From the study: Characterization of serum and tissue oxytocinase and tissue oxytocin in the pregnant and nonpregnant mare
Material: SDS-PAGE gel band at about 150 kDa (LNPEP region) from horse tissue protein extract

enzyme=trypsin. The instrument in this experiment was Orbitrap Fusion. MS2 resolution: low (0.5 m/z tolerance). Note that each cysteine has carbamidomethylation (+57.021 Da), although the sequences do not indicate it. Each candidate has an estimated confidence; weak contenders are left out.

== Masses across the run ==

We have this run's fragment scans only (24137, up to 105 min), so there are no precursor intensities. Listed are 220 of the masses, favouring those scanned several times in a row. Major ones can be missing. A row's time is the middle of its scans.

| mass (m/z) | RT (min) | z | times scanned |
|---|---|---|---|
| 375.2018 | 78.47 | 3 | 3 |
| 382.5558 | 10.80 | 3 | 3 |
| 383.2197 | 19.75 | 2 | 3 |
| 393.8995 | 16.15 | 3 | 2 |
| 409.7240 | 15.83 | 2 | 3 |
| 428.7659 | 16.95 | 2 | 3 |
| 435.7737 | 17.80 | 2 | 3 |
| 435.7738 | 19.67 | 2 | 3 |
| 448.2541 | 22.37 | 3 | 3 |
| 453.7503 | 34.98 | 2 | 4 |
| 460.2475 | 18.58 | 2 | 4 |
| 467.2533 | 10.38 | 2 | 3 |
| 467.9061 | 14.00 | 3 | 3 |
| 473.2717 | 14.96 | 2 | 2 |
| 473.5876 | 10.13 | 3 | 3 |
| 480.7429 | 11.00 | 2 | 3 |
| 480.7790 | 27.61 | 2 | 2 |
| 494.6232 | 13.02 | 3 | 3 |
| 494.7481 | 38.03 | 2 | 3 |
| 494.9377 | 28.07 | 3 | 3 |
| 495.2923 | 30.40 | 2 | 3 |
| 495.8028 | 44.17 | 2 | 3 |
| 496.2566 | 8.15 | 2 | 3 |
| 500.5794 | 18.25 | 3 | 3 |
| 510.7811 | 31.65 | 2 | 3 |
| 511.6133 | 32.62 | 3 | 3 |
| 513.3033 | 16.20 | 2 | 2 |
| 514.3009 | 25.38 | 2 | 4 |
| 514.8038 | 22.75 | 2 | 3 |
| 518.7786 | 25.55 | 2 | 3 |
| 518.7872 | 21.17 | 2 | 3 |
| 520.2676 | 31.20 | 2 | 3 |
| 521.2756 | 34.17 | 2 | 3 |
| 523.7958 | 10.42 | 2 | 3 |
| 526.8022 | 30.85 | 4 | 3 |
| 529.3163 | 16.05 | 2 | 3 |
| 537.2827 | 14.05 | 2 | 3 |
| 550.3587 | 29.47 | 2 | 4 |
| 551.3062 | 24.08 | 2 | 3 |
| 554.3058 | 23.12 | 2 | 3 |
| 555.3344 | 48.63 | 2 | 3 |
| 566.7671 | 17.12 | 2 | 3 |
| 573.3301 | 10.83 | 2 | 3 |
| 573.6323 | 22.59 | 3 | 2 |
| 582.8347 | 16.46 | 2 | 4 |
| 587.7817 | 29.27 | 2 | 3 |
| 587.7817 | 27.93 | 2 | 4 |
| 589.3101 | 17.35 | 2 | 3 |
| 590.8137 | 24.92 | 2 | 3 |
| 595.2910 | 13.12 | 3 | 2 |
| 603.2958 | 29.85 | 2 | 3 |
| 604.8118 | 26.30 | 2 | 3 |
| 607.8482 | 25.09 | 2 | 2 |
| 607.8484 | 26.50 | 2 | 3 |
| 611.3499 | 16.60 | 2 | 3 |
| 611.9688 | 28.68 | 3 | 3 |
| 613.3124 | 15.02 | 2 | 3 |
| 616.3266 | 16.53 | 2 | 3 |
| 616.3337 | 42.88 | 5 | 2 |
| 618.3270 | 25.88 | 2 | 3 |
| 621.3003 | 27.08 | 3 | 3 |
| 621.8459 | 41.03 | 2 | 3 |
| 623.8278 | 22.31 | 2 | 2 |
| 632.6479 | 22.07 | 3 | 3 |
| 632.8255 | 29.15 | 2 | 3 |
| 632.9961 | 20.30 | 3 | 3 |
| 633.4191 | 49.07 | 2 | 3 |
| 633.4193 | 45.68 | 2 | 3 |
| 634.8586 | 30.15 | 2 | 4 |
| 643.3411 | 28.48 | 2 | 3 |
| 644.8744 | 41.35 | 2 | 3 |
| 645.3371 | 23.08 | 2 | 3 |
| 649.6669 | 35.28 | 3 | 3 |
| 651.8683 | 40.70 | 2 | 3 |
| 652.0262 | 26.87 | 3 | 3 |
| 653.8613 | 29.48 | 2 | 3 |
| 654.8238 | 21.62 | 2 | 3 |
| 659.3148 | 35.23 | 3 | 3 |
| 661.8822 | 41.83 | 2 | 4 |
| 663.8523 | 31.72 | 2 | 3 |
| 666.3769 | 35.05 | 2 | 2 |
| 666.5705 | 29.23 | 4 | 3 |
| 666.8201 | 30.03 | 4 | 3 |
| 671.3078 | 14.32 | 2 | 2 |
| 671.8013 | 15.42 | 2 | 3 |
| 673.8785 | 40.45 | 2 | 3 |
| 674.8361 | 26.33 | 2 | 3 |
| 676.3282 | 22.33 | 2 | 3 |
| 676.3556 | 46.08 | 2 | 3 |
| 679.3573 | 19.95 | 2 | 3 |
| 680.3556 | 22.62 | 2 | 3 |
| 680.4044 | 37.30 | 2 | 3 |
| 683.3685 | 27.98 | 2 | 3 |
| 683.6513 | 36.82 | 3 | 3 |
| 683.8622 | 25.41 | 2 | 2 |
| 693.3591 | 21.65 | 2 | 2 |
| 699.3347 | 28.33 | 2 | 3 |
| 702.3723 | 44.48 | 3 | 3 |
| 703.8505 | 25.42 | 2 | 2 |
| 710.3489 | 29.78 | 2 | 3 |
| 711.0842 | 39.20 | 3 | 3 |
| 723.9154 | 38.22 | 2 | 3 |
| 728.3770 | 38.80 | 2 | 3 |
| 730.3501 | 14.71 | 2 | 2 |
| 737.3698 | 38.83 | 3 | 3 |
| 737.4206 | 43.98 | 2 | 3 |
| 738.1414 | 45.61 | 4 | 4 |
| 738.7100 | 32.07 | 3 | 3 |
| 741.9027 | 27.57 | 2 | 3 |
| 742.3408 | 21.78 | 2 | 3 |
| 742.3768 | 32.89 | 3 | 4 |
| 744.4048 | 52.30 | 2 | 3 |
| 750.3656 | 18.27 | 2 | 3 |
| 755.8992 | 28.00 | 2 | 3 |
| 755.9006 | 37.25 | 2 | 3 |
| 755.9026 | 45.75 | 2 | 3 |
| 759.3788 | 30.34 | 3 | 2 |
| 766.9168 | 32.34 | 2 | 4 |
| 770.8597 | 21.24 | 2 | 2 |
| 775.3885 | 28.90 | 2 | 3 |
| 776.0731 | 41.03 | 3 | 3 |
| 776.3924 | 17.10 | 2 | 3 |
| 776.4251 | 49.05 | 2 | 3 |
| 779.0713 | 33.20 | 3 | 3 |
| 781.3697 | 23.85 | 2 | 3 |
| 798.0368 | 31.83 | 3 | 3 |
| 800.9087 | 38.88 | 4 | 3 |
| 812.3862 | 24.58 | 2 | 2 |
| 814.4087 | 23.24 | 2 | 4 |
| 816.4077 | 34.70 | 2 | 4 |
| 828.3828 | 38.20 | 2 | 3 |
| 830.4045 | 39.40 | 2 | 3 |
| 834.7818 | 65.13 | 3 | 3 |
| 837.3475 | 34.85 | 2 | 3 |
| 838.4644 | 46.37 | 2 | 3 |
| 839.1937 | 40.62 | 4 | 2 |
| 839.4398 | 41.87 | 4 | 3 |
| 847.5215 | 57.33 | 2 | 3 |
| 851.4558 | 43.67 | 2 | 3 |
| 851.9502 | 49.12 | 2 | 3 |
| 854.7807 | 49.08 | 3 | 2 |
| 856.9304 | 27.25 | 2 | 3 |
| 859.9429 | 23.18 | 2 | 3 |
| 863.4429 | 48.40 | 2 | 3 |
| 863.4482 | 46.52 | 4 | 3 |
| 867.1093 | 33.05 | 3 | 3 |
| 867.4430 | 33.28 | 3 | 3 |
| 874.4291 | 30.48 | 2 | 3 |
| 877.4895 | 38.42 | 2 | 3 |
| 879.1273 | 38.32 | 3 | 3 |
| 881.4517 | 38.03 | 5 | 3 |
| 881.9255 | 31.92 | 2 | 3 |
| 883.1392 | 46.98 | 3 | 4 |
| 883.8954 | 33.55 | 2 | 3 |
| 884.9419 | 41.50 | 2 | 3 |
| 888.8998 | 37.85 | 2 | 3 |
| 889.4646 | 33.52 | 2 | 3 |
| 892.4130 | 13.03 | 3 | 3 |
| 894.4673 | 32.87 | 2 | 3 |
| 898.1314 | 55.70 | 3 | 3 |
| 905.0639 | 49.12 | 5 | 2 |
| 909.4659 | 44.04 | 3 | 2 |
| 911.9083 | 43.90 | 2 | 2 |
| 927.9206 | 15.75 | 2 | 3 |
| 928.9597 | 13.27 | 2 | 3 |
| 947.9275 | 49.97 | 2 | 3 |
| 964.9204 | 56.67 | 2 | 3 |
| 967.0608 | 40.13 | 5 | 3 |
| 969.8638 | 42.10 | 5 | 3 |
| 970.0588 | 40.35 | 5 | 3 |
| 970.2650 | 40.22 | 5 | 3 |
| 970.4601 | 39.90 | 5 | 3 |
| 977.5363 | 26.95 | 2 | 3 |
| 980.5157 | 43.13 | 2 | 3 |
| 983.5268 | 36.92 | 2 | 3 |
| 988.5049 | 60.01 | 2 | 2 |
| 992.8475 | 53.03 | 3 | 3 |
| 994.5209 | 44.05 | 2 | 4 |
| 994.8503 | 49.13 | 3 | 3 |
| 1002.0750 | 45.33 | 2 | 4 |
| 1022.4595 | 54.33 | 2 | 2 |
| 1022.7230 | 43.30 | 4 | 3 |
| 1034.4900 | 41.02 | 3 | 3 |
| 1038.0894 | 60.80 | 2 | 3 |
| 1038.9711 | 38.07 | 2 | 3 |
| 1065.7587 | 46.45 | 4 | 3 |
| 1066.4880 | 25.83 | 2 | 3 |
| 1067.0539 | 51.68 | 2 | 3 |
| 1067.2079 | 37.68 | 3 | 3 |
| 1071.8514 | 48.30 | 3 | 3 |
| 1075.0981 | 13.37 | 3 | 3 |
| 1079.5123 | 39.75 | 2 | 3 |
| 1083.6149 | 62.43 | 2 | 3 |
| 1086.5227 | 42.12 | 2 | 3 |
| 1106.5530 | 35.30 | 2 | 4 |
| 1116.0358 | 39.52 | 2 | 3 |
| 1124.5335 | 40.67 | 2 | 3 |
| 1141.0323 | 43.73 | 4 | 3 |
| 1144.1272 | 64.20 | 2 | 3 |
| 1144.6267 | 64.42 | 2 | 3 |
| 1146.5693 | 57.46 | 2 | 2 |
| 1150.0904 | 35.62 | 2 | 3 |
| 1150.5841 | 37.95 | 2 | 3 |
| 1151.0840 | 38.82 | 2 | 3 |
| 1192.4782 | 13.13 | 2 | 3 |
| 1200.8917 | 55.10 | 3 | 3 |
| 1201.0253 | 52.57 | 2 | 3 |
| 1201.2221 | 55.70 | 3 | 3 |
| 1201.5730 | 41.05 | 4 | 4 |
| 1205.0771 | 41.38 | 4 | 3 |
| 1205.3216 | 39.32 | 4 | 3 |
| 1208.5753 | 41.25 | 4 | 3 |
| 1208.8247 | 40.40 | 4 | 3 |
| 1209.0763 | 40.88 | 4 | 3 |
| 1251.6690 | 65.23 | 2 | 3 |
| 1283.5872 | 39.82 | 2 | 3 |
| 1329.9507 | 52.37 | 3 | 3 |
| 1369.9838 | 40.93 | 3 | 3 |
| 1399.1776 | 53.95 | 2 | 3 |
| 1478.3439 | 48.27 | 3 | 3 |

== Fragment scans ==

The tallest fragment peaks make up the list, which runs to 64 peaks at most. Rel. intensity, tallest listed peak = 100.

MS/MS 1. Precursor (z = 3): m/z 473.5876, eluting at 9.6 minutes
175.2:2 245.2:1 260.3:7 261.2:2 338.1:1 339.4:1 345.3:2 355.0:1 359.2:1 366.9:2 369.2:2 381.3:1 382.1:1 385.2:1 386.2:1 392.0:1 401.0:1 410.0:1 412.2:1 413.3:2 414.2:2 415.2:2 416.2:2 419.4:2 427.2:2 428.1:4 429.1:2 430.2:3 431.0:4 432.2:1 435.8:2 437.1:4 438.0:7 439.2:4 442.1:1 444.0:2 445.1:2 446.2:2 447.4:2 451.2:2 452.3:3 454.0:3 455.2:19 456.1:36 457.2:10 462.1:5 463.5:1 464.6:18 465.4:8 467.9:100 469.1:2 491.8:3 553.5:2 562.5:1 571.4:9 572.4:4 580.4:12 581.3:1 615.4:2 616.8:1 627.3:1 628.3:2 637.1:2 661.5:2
Interpretation: EGDKNTLSKGELK
Confidence: secure
Source protein: Protein S100-A6 (S100A6, O77691)
Peak assignments:
260.3 → y2
446.2 → y4
661.5 → y6
430.2 → b4
580.4 → b11²⁺
571.4 → b11-H2O²⁺
467.9 → prec-H2O³⁺

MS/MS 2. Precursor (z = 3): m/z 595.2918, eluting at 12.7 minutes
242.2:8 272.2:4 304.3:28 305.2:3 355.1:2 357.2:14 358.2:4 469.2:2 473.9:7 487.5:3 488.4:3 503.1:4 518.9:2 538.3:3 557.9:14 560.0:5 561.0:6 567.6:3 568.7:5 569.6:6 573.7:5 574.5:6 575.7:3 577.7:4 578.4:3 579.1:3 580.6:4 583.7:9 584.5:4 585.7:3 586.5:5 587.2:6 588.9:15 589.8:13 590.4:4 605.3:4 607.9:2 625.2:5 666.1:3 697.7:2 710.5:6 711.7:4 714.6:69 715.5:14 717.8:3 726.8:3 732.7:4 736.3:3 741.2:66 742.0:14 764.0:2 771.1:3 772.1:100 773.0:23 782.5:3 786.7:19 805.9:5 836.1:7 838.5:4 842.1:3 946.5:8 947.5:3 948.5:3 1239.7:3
Interpretation: IKDPNAAKPEDWDER
Confidence: secure
Source protein: Calreticulin (A0A9L0RBQ7)
Peak assignments:
304.3 → y2
605.3 → y4
946.5 → y7
473.9 → y7²⁺
666.1 → y11²⁺
714.6 → y12²⁺
772.1 → y13²⁺
836.1 → y14²⁺
557.9 → y14³⁺
242.2 → b2
357.2 → b3
710.5 → b7
838.5 → b8
590.4 → b11²⁺
741.2 → b13²⁺
358.2 → b3 M+1
947.5 → y7 M+1

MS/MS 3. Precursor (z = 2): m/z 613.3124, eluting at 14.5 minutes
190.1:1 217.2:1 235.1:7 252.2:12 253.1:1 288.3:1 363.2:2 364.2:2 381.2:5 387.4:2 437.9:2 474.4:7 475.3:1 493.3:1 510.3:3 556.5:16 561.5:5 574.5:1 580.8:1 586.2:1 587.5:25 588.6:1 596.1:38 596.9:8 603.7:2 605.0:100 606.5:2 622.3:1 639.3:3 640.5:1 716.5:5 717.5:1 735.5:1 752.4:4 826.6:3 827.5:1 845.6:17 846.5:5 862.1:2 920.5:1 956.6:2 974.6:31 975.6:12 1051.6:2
Interpretation: NHEEEISVLR
Confidence: secure
Source protein: Keratin, type I cytoskeletal 19 (A0A3Q2L5E0) (or a close relative)
Peak assignments:
288.3 → y2
387.4 → y3
474.4 → y4
587.5 → y5
716.5 → y6
845.6 → y7
974.6 → y8
556.5 → y9²⁺
252.2 → b2
381.2 → b3
510.3 → b4
639.3 → b5
752.4 → b6
1051.6 → b9
956.6 → y8-H2O
235.1 → b2-NH3
363.2 → b3-H2O
364.2 → b3-NH3
475.3 → y4 M+1
588.6 → y5 M+1
640.5 → b5 M+1
717.5 → y6 M+1
846.5 → y7 M+1
975.6 → y8 M+1

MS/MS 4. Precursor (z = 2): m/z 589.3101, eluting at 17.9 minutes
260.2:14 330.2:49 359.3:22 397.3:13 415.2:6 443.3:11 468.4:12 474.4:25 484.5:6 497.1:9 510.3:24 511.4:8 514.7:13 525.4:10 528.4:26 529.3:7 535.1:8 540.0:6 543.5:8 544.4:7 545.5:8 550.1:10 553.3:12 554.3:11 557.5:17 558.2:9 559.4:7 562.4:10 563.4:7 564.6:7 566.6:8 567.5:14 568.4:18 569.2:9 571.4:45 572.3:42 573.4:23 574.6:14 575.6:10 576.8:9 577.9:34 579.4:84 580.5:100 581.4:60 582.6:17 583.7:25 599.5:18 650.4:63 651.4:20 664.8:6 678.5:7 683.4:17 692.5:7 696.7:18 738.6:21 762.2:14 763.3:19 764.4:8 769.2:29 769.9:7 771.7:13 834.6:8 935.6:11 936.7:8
Interpretation: EITALAPSTM[Oxidation]K
Confidence: secure
Source protein: Actin, cytoplasmic 1 (ACTB, P60708)
Peak assignments:
579.4 → y5
650.4 → y6
834.6 → y8
935.6 → y9
468.4 → y9²⁺
415.2 → b4
528.4 → b5
599.5 → b6
562.4 → y5-NH3
397.3 → b4-H2O
510.3 → b5-H2O
678.5 → b7-H2O
580.5 → prec-H2O²⁺
511.4 → b5-H2O M+1
529.3 → b5 M+1
651.4 → y6 M+1
936.7 → y9 M+1

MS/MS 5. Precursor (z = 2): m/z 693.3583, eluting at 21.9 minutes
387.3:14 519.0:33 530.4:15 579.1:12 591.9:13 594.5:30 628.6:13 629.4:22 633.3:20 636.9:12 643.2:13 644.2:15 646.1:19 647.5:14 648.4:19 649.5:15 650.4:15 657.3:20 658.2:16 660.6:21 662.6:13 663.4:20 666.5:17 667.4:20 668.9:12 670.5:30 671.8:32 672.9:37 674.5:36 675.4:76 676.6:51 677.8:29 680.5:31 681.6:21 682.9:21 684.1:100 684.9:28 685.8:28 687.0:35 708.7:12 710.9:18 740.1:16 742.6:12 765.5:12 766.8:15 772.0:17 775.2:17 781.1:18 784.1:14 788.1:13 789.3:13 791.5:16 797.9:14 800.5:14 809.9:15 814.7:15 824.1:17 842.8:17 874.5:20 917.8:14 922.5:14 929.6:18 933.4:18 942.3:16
Interpretation: VVGAHSLEEMVSK
Confidence: probable
Source protein: 6-phosphogluconate dehydrogenase, decarboxylating (PGD, A0A9L0TPP8)
Peak assignments:
594.5 → y11²⁺
922.5 → y8 or b9
684.1 → prec-H2O²⁺

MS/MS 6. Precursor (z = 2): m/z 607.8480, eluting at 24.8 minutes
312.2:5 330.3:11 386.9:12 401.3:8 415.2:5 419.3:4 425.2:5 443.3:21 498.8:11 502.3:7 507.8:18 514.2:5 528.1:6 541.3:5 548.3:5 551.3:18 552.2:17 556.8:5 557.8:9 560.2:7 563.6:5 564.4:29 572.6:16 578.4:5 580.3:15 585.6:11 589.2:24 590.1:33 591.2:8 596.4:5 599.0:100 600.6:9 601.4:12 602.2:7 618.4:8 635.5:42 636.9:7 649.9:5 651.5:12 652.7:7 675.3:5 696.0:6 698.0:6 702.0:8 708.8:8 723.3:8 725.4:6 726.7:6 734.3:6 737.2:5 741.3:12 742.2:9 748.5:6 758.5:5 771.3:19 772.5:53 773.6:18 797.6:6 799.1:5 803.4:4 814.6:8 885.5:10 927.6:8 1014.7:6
Interpretation: LSELHAYILR
Confidence: secure
Source protein: Hemoglobin subunit zeta (HBZ1, P13787) (or a close relative)
Peak assignments:
401.3 → y3
564.4 → y4
635.5 → y5
772.5 → y6
386.9 → y6²⁺
885.5 → y7
1014.7 → y8
507.8 → y8²⁺
551.3 → y9²⁺
330.3 → b3
443.3 → b4
580.3 → b5
651.5 → b6
814.6 → b7
927.6 → b8
312.2 → b3-H2O
425.2 → b4-H2O
599.0 → prec-H2O²⁺
773.6 → y6 M+1

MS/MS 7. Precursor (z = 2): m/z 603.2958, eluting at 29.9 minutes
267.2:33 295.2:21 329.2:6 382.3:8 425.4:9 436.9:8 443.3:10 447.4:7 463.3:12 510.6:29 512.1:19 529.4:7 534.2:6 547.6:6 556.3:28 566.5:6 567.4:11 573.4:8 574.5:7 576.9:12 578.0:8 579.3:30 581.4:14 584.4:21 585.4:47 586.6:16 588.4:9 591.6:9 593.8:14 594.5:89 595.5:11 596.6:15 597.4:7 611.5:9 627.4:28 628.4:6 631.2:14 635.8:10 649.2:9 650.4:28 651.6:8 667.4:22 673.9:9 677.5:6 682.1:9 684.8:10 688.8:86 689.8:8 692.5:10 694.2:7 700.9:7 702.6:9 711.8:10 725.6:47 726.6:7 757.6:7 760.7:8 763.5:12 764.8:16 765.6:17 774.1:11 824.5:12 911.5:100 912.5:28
Interpretation: FFSVNVDYSK
Confidence: secure
Source protein: Cytochrome c oxidase subunit NDUFA4 (NDUFA4, F6ZIP2)
Peak assignments:
512.1 → y4
611.5 → y5
725.6 → y6
824.5 → y7
911.5 → y8
295.2 → b2
382.3 → b3
694.2 → b6
463.3 → b4-H2O
677.5 → b6-NH3
267.2 → a2
594.5 → prec-H2O²⁺
726.6 → y6 M+1
912.5 → y8 M+1

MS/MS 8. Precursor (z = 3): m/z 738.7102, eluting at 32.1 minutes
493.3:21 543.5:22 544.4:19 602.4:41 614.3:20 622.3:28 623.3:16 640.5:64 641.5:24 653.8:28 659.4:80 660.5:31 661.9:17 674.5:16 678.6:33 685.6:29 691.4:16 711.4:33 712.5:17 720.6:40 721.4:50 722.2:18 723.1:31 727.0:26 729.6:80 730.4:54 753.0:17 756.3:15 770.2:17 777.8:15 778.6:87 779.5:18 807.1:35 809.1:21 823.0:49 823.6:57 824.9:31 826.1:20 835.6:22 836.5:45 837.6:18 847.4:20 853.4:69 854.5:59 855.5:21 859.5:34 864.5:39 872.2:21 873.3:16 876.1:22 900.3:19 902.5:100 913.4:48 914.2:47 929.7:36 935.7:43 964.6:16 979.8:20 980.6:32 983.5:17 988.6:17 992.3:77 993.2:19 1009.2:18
Interpretation: AAITN[Deamidated]AWGKVNVEEAGGEALGR
Confidence: favoured
Competing matches: AAITNAWGKVN[Deamidated]VEEAGGEALGR - outside chance
The doubt is over which residue is modified.
Source protein: Globin B1 (LOC100068926, F6RF57)
Peak assignments (first sequence):
602.4 → y6
659.4 → y7
730.4 → y8
859.5 → y9
988.6 → y10
836.5 → y16²⁺
872.2 → y17²⁺
929.7 → y18²⁺
678.6 → b13²⁺
778.6 → b15²⁺
807.1 → b16²⁺
835.6 → b17²⁺
900.3 → b18²⁺
935.7 → b19²⁺
992.3 → b20²⁺
660.5 → y7 M+1

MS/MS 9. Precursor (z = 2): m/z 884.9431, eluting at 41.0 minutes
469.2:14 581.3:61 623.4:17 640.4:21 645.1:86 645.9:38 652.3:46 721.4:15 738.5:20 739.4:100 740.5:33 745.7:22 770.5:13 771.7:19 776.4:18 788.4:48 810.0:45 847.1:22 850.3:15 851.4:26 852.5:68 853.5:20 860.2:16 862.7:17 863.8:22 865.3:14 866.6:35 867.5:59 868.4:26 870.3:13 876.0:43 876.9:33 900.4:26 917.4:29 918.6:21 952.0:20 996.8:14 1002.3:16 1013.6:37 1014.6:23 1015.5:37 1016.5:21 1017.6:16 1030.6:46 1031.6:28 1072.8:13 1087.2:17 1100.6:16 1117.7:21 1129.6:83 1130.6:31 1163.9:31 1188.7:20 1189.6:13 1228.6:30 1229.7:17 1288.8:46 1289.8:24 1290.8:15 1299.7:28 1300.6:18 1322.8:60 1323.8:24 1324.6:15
Interpretation: LNLEAVNYLSAN[Deamidated]GDFK
Confidence: probable
Source protein: Galectin (A0A9L0RP68)
Peak assignments:
581.3 → y5
652.3 → y6
739.4 → y7
852.5 → y8
1015.5 → y9
1129.6 → y10
1228.6 → y11
1299.7 → y12
771.7 → y14²⁺
640.4 → b6
917.4 → b8
1030.6 → b9
1117.7 → b10
1188.7 → b11
721.4 → y7-H2O
623.4 → b6-NH3
900.4 → b8-NH3
1013.6 → b9-NH3
1100.6 → b10-NH3
876.0 → prec-H2O²⁺
740.5 → y7 M+1
853.5 → y8 M+1
1014.6 → b9-NH3 M+1
1016.5 → y9 M+1
1031.6 → b9 M+1
1130.6 → y10 M+1
1189.6 → b11 M+1
1229.7 → y11 M+1
1300.6 → y12 M+1

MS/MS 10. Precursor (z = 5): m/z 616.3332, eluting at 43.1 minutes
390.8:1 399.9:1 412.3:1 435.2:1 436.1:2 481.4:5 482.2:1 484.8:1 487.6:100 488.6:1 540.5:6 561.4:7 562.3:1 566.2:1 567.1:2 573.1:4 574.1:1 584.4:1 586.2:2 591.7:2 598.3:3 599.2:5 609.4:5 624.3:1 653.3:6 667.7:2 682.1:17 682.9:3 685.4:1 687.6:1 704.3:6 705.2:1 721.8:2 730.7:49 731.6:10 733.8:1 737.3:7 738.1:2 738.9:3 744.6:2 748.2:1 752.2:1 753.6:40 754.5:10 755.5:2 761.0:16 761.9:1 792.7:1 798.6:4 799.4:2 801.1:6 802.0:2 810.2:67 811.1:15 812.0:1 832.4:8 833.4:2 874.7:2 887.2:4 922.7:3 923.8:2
Interpretation: KVGDALTLAVGHLDDLPGALSNLSDLHAHK
Confidence: probable
Source protein: Hemoglobin subunit alpha (HBA, P01958) (or a close relative)
Peak assignments:
561.4 → y10²⁺
730.7 → y14²⁺
761.0 → y22³⁺
753.6 → b15²⁺
810.2 → b16²⁺
887.2 → b18²⁺
922.7 → b19²⁺
682.1 → y13²⁺ or b21³⁺

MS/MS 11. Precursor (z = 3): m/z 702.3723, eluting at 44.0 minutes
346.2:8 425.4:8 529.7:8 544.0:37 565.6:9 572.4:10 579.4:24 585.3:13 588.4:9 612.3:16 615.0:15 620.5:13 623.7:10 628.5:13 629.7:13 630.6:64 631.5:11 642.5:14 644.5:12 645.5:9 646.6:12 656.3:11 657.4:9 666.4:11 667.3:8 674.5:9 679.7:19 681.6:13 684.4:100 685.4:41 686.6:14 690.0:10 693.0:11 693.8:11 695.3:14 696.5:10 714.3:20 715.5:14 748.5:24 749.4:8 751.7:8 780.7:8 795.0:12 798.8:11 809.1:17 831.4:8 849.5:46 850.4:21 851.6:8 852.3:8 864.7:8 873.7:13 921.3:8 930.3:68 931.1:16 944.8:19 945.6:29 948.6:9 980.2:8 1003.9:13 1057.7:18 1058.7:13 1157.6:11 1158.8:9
Interpretation: VFLENVIRDAVTYTEHAK
Confidence: secure
Source protein: Histone H4 (A0A9L0RSJ9)
Peak assignments:
585.3 → y5
748.5 → y6
849.5 → y7
948.6 → y8
809.1 → y14²⁺
873.7 → y15²⁺
930.3 → y16²⁺
544.0 → b9²⁺
1157.6 → b10
579.4 → b10²⁺
679.7 → b12²⁺
944.8 → b16²⁺
980.2 → b17²⁺
831.4 → y7-H2O
684.4 → b6-H2O
696.5 → prec-H2O³⁺
685.4 → b6-H2O M+1
749.4 → y6 M+1
850.4 → y7 M+1
1158.8 → b10 M+1

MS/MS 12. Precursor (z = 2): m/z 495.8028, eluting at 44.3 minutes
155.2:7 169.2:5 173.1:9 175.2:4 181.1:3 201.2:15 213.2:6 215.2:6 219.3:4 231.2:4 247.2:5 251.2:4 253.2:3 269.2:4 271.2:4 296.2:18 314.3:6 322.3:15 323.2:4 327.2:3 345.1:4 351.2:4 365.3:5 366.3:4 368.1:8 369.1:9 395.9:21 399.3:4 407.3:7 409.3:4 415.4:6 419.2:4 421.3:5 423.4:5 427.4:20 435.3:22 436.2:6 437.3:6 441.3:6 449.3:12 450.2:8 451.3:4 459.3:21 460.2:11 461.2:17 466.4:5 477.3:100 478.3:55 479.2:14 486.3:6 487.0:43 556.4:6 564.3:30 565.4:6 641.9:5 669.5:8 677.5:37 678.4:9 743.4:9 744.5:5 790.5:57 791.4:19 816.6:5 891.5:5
Interpretation: VTILELFR
Confidence: secure
Source protein: Solute carrier family 2, facilitated glucose transporter member 1 (SLC2A1, A0A3Q2HV80)
Peak assignments:
175.2 → y1
322.3 → y2
435.3 → y3
564.3 → y4
677.5 → y5
790.5 → y6
395.9 → y6²⁺
891.5 → y7
201.2 → b2
314.3 → b3
427.4 → b4
556.4 → b5
669.5 → b6
816.6 → b7
296.2 → b3-H2O
409.3 → b4-H2O
173.1 → a2
399.3 → a4
487.0 → prec-H2O²⁺
436.2 → y3 M+1
565.4 → y4 M+1
678.4 → y5 M+1
791.4 → y6 M+1

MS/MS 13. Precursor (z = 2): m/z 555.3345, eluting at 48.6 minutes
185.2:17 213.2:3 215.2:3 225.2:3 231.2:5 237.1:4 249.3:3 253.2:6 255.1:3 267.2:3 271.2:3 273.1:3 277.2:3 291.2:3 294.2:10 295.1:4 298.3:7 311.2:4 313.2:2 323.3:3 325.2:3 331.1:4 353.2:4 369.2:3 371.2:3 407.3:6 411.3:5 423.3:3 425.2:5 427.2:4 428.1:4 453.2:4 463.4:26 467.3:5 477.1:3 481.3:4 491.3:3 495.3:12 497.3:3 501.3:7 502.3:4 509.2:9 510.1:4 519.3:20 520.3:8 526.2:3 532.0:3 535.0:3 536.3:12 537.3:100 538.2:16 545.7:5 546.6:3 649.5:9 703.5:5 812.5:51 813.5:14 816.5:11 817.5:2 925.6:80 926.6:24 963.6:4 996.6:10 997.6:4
Interpretation: IAIYELLFK
Confidence: secure
Source protein: Small ribosomal subunit protein eS10 (RPS10, A0A9L0SJ19)
Peak assignments:
294.2 → y2
407.3 → y3
649.5 → y5
325.2 → y5²⁺
812.5 → y6
925.6 → y7
463.4 → y7²⁺
996.6 → y8
185.2 → b2
298.3 → b3
703.5 → b6
816.5 → b7
963.6 → b8
277.2 → y2-NH3
813.5 → y6 M+1
817.5 → b7 M+1
926.6 → y7 M+1
997.6 → y8 M+1

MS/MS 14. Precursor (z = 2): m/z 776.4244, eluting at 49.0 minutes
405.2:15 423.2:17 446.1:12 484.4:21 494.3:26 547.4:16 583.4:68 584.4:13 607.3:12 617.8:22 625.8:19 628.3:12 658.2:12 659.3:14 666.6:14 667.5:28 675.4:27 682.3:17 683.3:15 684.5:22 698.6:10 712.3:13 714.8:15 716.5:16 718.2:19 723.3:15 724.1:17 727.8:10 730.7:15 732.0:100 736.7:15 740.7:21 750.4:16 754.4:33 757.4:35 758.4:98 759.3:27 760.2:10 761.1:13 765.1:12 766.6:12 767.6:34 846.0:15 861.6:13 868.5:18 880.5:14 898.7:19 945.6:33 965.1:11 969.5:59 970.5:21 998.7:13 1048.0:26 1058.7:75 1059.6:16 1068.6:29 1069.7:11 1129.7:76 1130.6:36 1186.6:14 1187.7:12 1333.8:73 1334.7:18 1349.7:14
Interpretation: LKEIVTNFLAGFEA
Confidence: secure
Source protein: ATP synthase subunit alpha (ATP5F1A, F6XUJ2)
Peak assignments:
423.2 → y4
494.3 → y5
607.3 → y6
754.4 → y7
868.5 → y8
969.5 → y9
1068.6 → y10
484.4 → b4
583.4 → b5
684.5 → b6
945.6 → b8
1058.7 → b9
1129.7 → b10
1186.6 → b11
1333.8 → b12
732.0 → b13²⁺
405.2 → y4-H2O
667.5 → b6-NH3 or b12²⁺
767.6 → prec-H2O²⁺
584.4 → b5 M+1
970.5 → y9 M+1
1059.6 → b9 M+1
1069.7 → y10 M+1
1130.6 → b10 M+1
1187.7 → b11 M+1
1334.7 → b12 M+1

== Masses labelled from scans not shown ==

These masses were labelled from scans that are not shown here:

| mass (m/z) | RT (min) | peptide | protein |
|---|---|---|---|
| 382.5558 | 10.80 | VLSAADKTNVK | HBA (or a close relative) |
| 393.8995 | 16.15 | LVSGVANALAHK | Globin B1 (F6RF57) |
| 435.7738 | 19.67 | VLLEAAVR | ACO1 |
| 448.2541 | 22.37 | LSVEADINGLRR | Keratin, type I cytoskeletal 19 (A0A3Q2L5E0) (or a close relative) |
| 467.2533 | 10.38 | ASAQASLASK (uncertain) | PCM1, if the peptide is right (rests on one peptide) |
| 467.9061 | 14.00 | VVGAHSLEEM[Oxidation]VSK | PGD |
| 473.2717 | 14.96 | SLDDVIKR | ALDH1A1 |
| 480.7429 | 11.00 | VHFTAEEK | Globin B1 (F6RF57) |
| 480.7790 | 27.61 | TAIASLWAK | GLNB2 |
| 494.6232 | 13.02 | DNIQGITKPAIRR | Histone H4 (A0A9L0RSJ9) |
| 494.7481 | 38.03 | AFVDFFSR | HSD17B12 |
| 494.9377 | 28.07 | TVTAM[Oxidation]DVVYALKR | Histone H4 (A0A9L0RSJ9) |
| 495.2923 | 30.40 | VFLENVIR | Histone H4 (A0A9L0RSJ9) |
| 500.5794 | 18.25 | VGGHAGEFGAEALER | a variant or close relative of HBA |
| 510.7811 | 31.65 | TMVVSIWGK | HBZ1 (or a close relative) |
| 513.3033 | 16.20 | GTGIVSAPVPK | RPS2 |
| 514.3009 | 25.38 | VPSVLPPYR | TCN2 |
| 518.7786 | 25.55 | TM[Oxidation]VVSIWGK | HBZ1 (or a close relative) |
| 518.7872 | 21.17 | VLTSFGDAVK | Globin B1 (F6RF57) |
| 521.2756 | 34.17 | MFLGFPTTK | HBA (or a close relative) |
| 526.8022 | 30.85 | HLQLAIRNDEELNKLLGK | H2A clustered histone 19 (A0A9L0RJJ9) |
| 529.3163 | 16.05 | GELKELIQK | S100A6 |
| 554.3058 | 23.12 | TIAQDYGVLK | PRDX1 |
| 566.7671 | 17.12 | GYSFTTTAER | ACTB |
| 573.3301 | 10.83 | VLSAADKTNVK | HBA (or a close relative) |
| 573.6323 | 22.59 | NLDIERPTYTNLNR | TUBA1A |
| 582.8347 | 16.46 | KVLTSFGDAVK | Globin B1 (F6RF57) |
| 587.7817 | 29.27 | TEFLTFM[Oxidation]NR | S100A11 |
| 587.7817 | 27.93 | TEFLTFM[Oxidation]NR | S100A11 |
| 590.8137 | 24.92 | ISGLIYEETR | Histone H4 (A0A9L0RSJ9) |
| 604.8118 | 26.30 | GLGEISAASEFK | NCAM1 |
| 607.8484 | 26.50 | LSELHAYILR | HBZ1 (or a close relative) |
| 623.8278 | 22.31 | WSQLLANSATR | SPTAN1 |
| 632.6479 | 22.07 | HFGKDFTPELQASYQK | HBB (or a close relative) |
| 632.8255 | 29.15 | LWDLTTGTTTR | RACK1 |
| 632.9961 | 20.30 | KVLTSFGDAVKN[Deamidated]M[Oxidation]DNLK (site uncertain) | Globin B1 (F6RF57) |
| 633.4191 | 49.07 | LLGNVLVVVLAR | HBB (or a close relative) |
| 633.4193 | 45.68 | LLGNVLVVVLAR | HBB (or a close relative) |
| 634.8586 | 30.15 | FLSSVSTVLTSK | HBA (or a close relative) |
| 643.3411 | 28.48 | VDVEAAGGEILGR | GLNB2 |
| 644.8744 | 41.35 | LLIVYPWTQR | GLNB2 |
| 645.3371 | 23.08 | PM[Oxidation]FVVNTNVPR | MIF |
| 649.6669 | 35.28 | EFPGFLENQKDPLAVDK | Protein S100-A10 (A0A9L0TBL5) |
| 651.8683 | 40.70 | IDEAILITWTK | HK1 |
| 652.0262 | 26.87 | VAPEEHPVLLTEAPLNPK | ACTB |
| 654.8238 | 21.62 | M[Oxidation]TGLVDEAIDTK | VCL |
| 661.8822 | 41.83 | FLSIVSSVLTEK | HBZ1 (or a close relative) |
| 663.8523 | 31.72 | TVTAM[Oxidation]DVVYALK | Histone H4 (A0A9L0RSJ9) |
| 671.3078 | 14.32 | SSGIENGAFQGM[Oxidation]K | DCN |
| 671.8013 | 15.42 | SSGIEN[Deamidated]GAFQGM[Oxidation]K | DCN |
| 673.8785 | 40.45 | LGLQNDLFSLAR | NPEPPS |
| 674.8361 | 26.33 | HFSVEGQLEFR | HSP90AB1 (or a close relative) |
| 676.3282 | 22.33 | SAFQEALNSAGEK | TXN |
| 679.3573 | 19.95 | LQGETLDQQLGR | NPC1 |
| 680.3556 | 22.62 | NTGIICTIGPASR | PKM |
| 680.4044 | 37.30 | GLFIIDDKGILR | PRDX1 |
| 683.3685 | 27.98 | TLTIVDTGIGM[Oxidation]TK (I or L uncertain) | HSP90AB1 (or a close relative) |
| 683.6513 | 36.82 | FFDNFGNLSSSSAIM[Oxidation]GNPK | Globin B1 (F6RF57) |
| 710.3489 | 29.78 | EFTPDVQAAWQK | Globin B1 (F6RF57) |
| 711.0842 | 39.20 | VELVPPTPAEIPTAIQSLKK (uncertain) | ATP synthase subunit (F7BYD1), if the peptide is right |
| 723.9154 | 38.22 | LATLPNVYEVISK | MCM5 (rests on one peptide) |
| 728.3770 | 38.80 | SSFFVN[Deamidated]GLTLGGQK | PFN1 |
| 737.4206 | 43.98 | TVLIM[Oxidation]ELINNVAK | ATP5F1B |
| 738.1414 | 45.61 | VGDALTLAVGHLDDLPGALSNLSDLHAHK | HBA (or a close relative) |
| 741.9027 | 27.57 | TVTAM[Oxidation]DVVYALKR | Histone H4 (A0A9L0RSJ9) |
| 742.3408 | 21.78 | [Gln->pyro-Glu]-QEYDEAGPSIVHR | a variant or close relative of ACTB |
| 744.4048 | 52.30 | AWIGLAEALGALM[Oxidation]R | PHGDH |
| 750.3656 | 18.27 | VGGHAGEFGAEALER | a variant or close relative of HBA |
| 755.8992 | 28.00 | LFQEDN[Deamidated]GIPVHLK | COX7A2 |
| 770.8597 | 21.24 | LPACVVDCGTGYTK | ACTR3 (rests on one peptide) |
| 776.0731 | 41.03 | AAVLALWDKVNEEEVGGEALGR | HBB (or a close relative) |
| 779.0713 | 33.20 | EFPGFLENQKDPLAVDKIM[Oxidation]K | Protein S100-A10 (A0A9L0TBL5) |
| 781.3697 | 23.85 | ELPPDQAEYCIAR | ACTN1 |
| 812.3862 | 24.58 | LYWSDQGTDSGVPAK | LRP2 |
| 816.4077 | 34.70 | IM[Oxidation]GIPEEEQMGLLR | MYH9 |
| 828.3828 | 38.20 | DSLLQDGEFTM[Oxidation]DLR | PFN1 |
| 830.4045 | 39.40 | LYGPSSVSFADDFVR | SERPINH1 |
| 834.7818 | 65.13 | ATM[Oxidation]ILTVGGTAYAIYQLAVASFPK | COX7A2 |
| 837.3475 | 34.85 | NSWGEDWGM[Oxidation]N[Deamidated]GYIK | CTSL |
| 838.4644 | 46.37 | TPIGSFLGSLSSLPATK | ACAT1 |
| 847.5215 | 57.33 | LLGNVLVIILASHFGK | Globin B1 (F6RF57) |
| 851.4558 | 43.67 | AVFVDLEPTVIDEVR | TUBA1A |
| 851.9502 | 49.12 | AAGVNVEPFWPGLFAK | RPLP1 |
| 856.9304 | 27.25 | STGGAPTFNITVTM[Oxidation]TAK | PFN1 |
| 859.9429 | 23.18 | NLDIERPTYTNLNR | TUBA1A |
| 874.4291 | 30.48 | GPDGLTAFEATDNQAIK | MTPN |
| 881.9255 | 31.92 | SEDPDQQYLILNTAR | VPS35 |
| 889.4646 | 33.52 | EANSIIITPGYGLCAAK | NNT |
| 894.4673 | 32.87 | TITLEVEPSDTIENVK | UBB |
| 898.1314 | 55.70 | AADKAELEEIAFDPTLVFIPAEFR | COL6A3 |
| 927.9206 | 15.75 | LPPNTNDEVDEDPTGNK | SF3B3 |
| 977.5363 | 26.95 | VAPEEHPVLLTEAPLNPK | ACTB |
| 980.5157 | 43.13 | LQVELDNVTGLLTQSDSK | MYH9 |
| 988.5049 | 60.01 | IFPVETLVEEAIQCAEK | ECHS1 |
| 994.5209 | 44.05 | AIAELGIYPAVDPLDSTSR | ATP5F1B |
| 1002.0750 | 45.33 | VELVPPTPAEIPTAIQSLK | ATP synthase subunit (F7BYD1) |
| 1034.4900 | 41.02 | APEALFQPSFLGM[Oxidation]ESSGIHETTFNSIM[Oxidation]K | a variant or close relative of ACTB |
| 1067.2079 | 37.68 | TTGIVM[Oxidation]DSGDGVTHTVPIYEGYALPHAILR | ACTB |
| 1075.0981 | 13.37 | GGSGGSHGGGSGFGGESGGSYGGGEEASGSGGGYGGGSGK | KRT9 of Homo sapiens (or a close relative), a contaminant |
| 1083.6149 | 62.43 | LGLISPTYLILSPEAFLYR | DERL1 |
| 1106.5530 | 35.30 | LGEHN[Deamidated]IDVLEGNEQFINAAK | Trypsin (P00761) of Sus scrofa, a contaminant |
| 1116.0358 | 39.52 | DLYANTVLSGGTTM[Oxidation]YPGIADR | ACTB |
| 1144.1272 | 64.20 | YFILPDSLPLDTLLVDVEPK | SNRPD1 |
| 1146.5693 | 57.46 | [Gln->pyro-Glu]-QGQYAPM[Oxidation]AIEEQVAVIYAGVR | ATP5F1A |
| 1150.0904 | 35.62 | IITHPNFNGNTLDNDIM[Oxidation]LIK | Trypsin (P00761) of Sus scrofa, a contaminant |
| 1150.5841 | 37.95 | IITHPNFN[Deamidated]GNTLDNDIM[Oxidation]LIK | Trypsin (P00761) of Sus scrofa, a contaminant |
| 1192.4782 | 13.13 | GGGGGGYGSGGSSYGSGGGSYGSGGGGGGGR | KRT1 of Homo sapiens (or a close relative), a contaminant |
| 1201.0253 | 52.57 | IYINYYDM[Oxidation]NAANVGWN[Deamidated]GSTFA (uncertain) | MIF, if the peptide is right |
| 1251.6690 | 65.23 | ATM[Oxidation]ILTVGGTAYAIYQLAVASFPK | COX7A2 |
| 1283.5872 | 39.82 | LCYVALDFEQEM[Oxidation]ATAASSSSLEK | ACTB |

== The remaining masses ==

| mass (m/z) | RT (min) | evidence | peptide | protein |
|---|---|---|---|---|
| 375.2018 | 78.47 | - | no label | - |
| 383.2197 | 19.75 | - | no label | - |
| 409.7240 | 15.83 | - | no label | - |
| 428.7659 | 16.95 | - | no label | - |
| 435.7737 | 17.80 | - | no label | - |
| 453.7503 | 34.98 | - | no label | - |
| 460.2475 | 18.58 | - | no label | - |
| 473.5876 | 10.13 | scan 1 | EGDKNTLSKGELK | S100A6 |
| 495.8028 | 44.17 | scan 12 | VTILELFR | SLC2A1 |
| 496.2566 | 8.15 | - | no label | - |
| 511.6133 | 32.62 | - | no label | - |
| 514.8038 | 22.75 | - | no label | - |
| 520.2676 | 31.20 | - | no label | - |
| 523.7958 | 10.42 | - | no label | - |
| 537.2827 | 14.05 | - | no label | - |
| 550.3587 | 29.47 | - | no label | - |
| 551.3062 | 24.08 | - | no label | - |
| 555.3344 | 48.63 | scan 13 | IAIYELLFK | RPS10 |
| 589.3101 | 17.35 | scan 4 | EITALAPSTM[Oxidation]K | ACTB |
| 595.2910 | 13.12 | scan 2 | IKDPNAAKPEDWDER | Calreticulin (A0A9L0RBQ7) |
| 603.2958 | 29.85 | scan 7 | FFSVNVDYSK | NDUFA4 |
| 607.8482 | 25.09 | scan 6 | LSELHAYILR | HBZ1 (or a close relative) |
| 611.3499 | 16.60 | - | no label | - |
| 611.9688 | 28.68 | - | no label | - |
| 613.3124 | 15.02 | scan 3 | NHEEEISVLR | Keratin, type I cytoskeletal 19 (A0A3Q2L5E0) (or a close relative) |
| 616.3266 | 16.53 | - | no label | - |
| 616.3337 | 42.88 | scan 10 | KVGDALTLAVGHLDDLPGALSNLSDLHAHK | HBA (or a close relative) |
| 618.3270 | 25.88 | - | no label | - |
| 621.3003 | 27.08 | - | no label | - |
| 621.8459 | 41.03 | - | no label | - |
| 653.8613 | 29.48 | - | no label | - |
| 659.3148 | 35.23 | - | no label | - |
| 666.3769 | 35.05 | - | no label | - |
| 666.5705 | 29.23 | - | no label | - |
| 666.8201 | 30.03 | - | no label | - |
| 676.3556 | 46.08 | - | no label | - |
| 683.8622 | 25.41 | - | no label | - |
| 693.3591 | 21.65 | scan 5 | VVGAHSLEEMVSK | PGD |
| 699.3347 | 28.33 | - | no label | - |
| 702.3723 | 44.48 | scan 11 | VFLENVIRDAVTYTEHAK | Histone H4 (A0A9L0RSJ9) |
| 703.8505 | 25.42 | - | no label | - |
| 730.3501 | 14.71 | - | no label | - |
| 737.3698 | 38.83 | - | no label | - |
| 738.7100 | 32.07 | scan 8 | AAITN[Deamidated]AWGKVNVEEAGGEALGR (site uncertain) | Globin B1 (F6RF57) |
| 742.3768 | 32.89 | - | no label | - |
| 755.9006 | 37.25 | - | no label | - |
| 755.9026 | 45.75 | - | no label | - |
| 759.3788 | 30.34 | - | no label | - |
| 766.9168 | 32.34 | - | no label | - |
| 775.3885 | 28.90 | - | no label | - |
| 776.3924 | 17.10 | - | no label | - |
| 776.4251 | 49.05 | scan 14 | LKEIVTNFLAGFEA | ATP5F1A |
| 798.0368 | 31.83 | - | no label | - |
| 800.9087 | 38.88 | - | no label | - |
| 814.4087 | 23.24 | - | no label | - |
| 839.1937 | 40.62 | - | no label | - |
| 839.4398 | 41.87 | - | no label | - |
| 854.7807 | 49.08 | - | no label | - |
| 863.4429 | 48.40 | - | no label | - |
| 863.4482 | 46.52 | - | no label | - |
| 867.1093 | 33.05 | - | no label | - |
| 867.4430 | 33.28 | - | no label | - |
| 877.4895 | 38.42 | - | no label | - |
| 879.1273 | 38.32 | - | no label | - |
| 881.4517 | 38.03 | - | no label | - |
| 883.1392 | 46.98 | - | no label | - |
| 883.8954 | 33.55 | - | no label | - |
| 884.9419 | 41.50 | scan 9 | LNLEAVNYLSAN[Deamidated]GDFK | Galectin (A0A9L0RP68) |
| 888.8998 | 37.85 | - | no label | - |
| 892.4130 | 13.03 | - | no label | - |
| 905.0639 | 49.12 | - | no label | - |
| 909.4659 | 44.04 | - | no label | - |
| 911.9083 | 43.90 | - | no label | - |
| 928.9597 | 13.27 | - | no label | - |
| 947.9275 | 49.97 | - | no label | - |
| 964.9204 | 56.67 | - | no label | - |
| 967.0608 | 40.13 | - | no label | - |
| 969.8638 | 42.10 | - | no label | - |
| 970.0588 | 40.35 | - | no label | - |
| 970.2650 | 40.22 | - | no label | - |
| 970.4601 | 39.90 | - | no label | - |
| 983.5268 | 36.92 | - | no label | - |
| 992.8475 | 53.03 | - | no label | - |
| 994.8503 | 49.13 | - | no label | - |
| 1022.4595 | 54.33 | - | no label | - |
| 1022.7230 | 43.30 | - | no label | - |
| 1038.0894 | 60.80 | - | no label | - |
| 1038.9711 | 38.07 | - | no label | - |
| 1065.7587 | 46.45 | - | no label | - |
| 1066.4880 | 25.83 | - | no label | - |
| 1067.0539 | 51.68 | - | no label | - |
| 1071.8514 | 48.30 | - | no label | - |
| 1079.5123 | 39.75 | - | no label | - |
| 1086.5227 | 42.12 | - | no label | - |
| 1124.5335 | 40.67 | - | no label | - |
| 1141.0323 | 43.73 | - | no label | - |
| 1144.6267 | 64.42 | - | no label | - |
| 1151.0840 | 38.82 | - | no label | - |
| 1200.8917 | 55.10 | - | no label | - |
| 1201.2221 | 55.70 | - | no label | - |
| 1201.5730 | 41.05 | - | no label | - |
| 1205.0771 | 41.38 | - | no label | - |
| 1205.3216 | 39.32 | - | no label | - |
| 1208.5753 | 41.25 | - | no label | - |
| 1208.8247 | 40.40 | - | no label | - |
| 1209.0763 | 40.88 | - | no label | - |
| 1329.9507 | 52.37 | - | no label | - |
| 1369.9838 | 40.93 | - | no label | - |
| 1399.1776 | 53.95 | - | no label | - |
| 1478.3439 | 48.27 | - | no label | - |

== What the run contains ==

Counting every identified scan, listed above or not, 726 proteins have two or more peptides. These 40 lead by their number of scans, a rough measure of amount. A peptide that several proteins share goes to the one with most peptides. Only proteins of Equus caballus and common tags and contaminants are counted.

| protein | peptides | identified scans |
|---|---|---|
| Globin B1 (LOC100068926, F6RF57) | 24 | 248 |
| Trypsin (P00761, Sus scrofa), a common contaminant | 9 | 209 |
| Myosin-9 (MYH9, F6X485) | 94 | 152 |
| Hemoglobin subunit zeta (HBZ1, P13787) | 16 | 145 |
| Albumin (ALB, P35747) | 26 | 129 |
| Actin, cytoplasmic 1 (ACTB, P60708) | 37 | 96 |
| Hemoglobin subunit alpha (HBA, P01958) | 16 | 89 |
| Spectrin alpha chain, non-erythrocytic 1 (SPTAN1, A0A3Q2GZL9) | 63 | 81 |
| Filamin B (FLNB, A0A5F5PVA4) | 62 | 80 |
| Filamin A (FLNA, F7BH02) | 49 | 63 |
| Heat shock protein HSP 90-beta (HSP90AB1, Q9GKX8) | 35 | 59 |
| Myosin-10 (MYH10, A0A9L0SC87) | 45 | 56 |
| Keratin, type I cytoskeletal 19 (A0A3Q2L5E0) | 27 | 53 |
| ATP synthase subunit alpha (ATP5F1A, F6XUJ2) | 29 | 52 |
| Sodium/potassium-transporting ATPase subunit alpha-1 (ATP1A1, P18907) | 34 | 51 |
| protein-glutamine gamma-glutamyltransferase (TGM3, F6YMM5) | 31 | 49 |
| ATP synthase subunit beta (ATP5F1B, F6U187) | 22 | 49 |
| Low-density lipoprotein receptor-related protein 2 (LRP2, F6ZGI6) | 42 | 48 |
| Keratin, type II cytoskeletal 8 (KRT8, F6WKL7) | 30 | 47 |
| Collagen alpha-3(VI) chain (COL6A3, A0A5F5PTP6) | 37 | 43 |
| Keratin, type II cytoskeletal 1 (KRT1, P04264, Homo sapiens), a common contaminant | 27 | 42 |
| Hemoglobin subunit beta (HBB, P02062) | 13 | 42 |
| UDP-glucose ceramide glucosyltransferase-like 1 (UGGT1, A0A3Q2GVI2) | 30 | 37 |
| Endoplasmin (HSP90B1, A0A9L0T291) | 25 | 37 |
| Ubiquitin-like modifier-activating enzyme 1 (UBA1, A0A9L0SGW6) | 27 | 36 |
| Tubulin beta chain (TUBB, A0A3Q2HLJ4) | 23 | 36 |
| Ezrin (EZR, F7BPT4) | 22 | 36 |
| Tubulin alpha chain (TUBA1A, A0A3Q2GY21) | 24 | 35 |
| Pyruvate kinase (PKM, A0A3Q2I196) | 24 | 34 |
| Elongation factor 2 (EEF2, F6UUS3) | 24 | 34 |
| Histone H4 (A0A9L0RSJ9) | 13 | 34 |
| F-actin cross-linking protein (ACTN1, A0A5F5PNM3) | 26 | 33 |
| Glycogen debranching enzyme (AGL, A8BQB4) | 29 | 31 |
| Transitional endoplasmic reticulum ATPase (VCP, A0A3Q2HWP9) | 24 | 31 |
| Heat shock protein HSP 90-alpha (HSP90AA1, Q9GKX7) | 20 | 31 |
| Keratin, type I cytoskeletal 9 (KRT9, P35527, Homo sapiens), a common contaminant | 18 | 29 |
| Protein S100-A6 (S100A6, O77691) | 7 | 29 |
| Phosphoribosylformylglycinamidine synthase (PFAS, F7DW21) | 23 | 28 |
| Vinculin (VCL, A0A9L0RX02) | 22 | 28 |
| Neutral alpha-glucosidase AB (GANAB, F7C4H8) | 21 | 28 |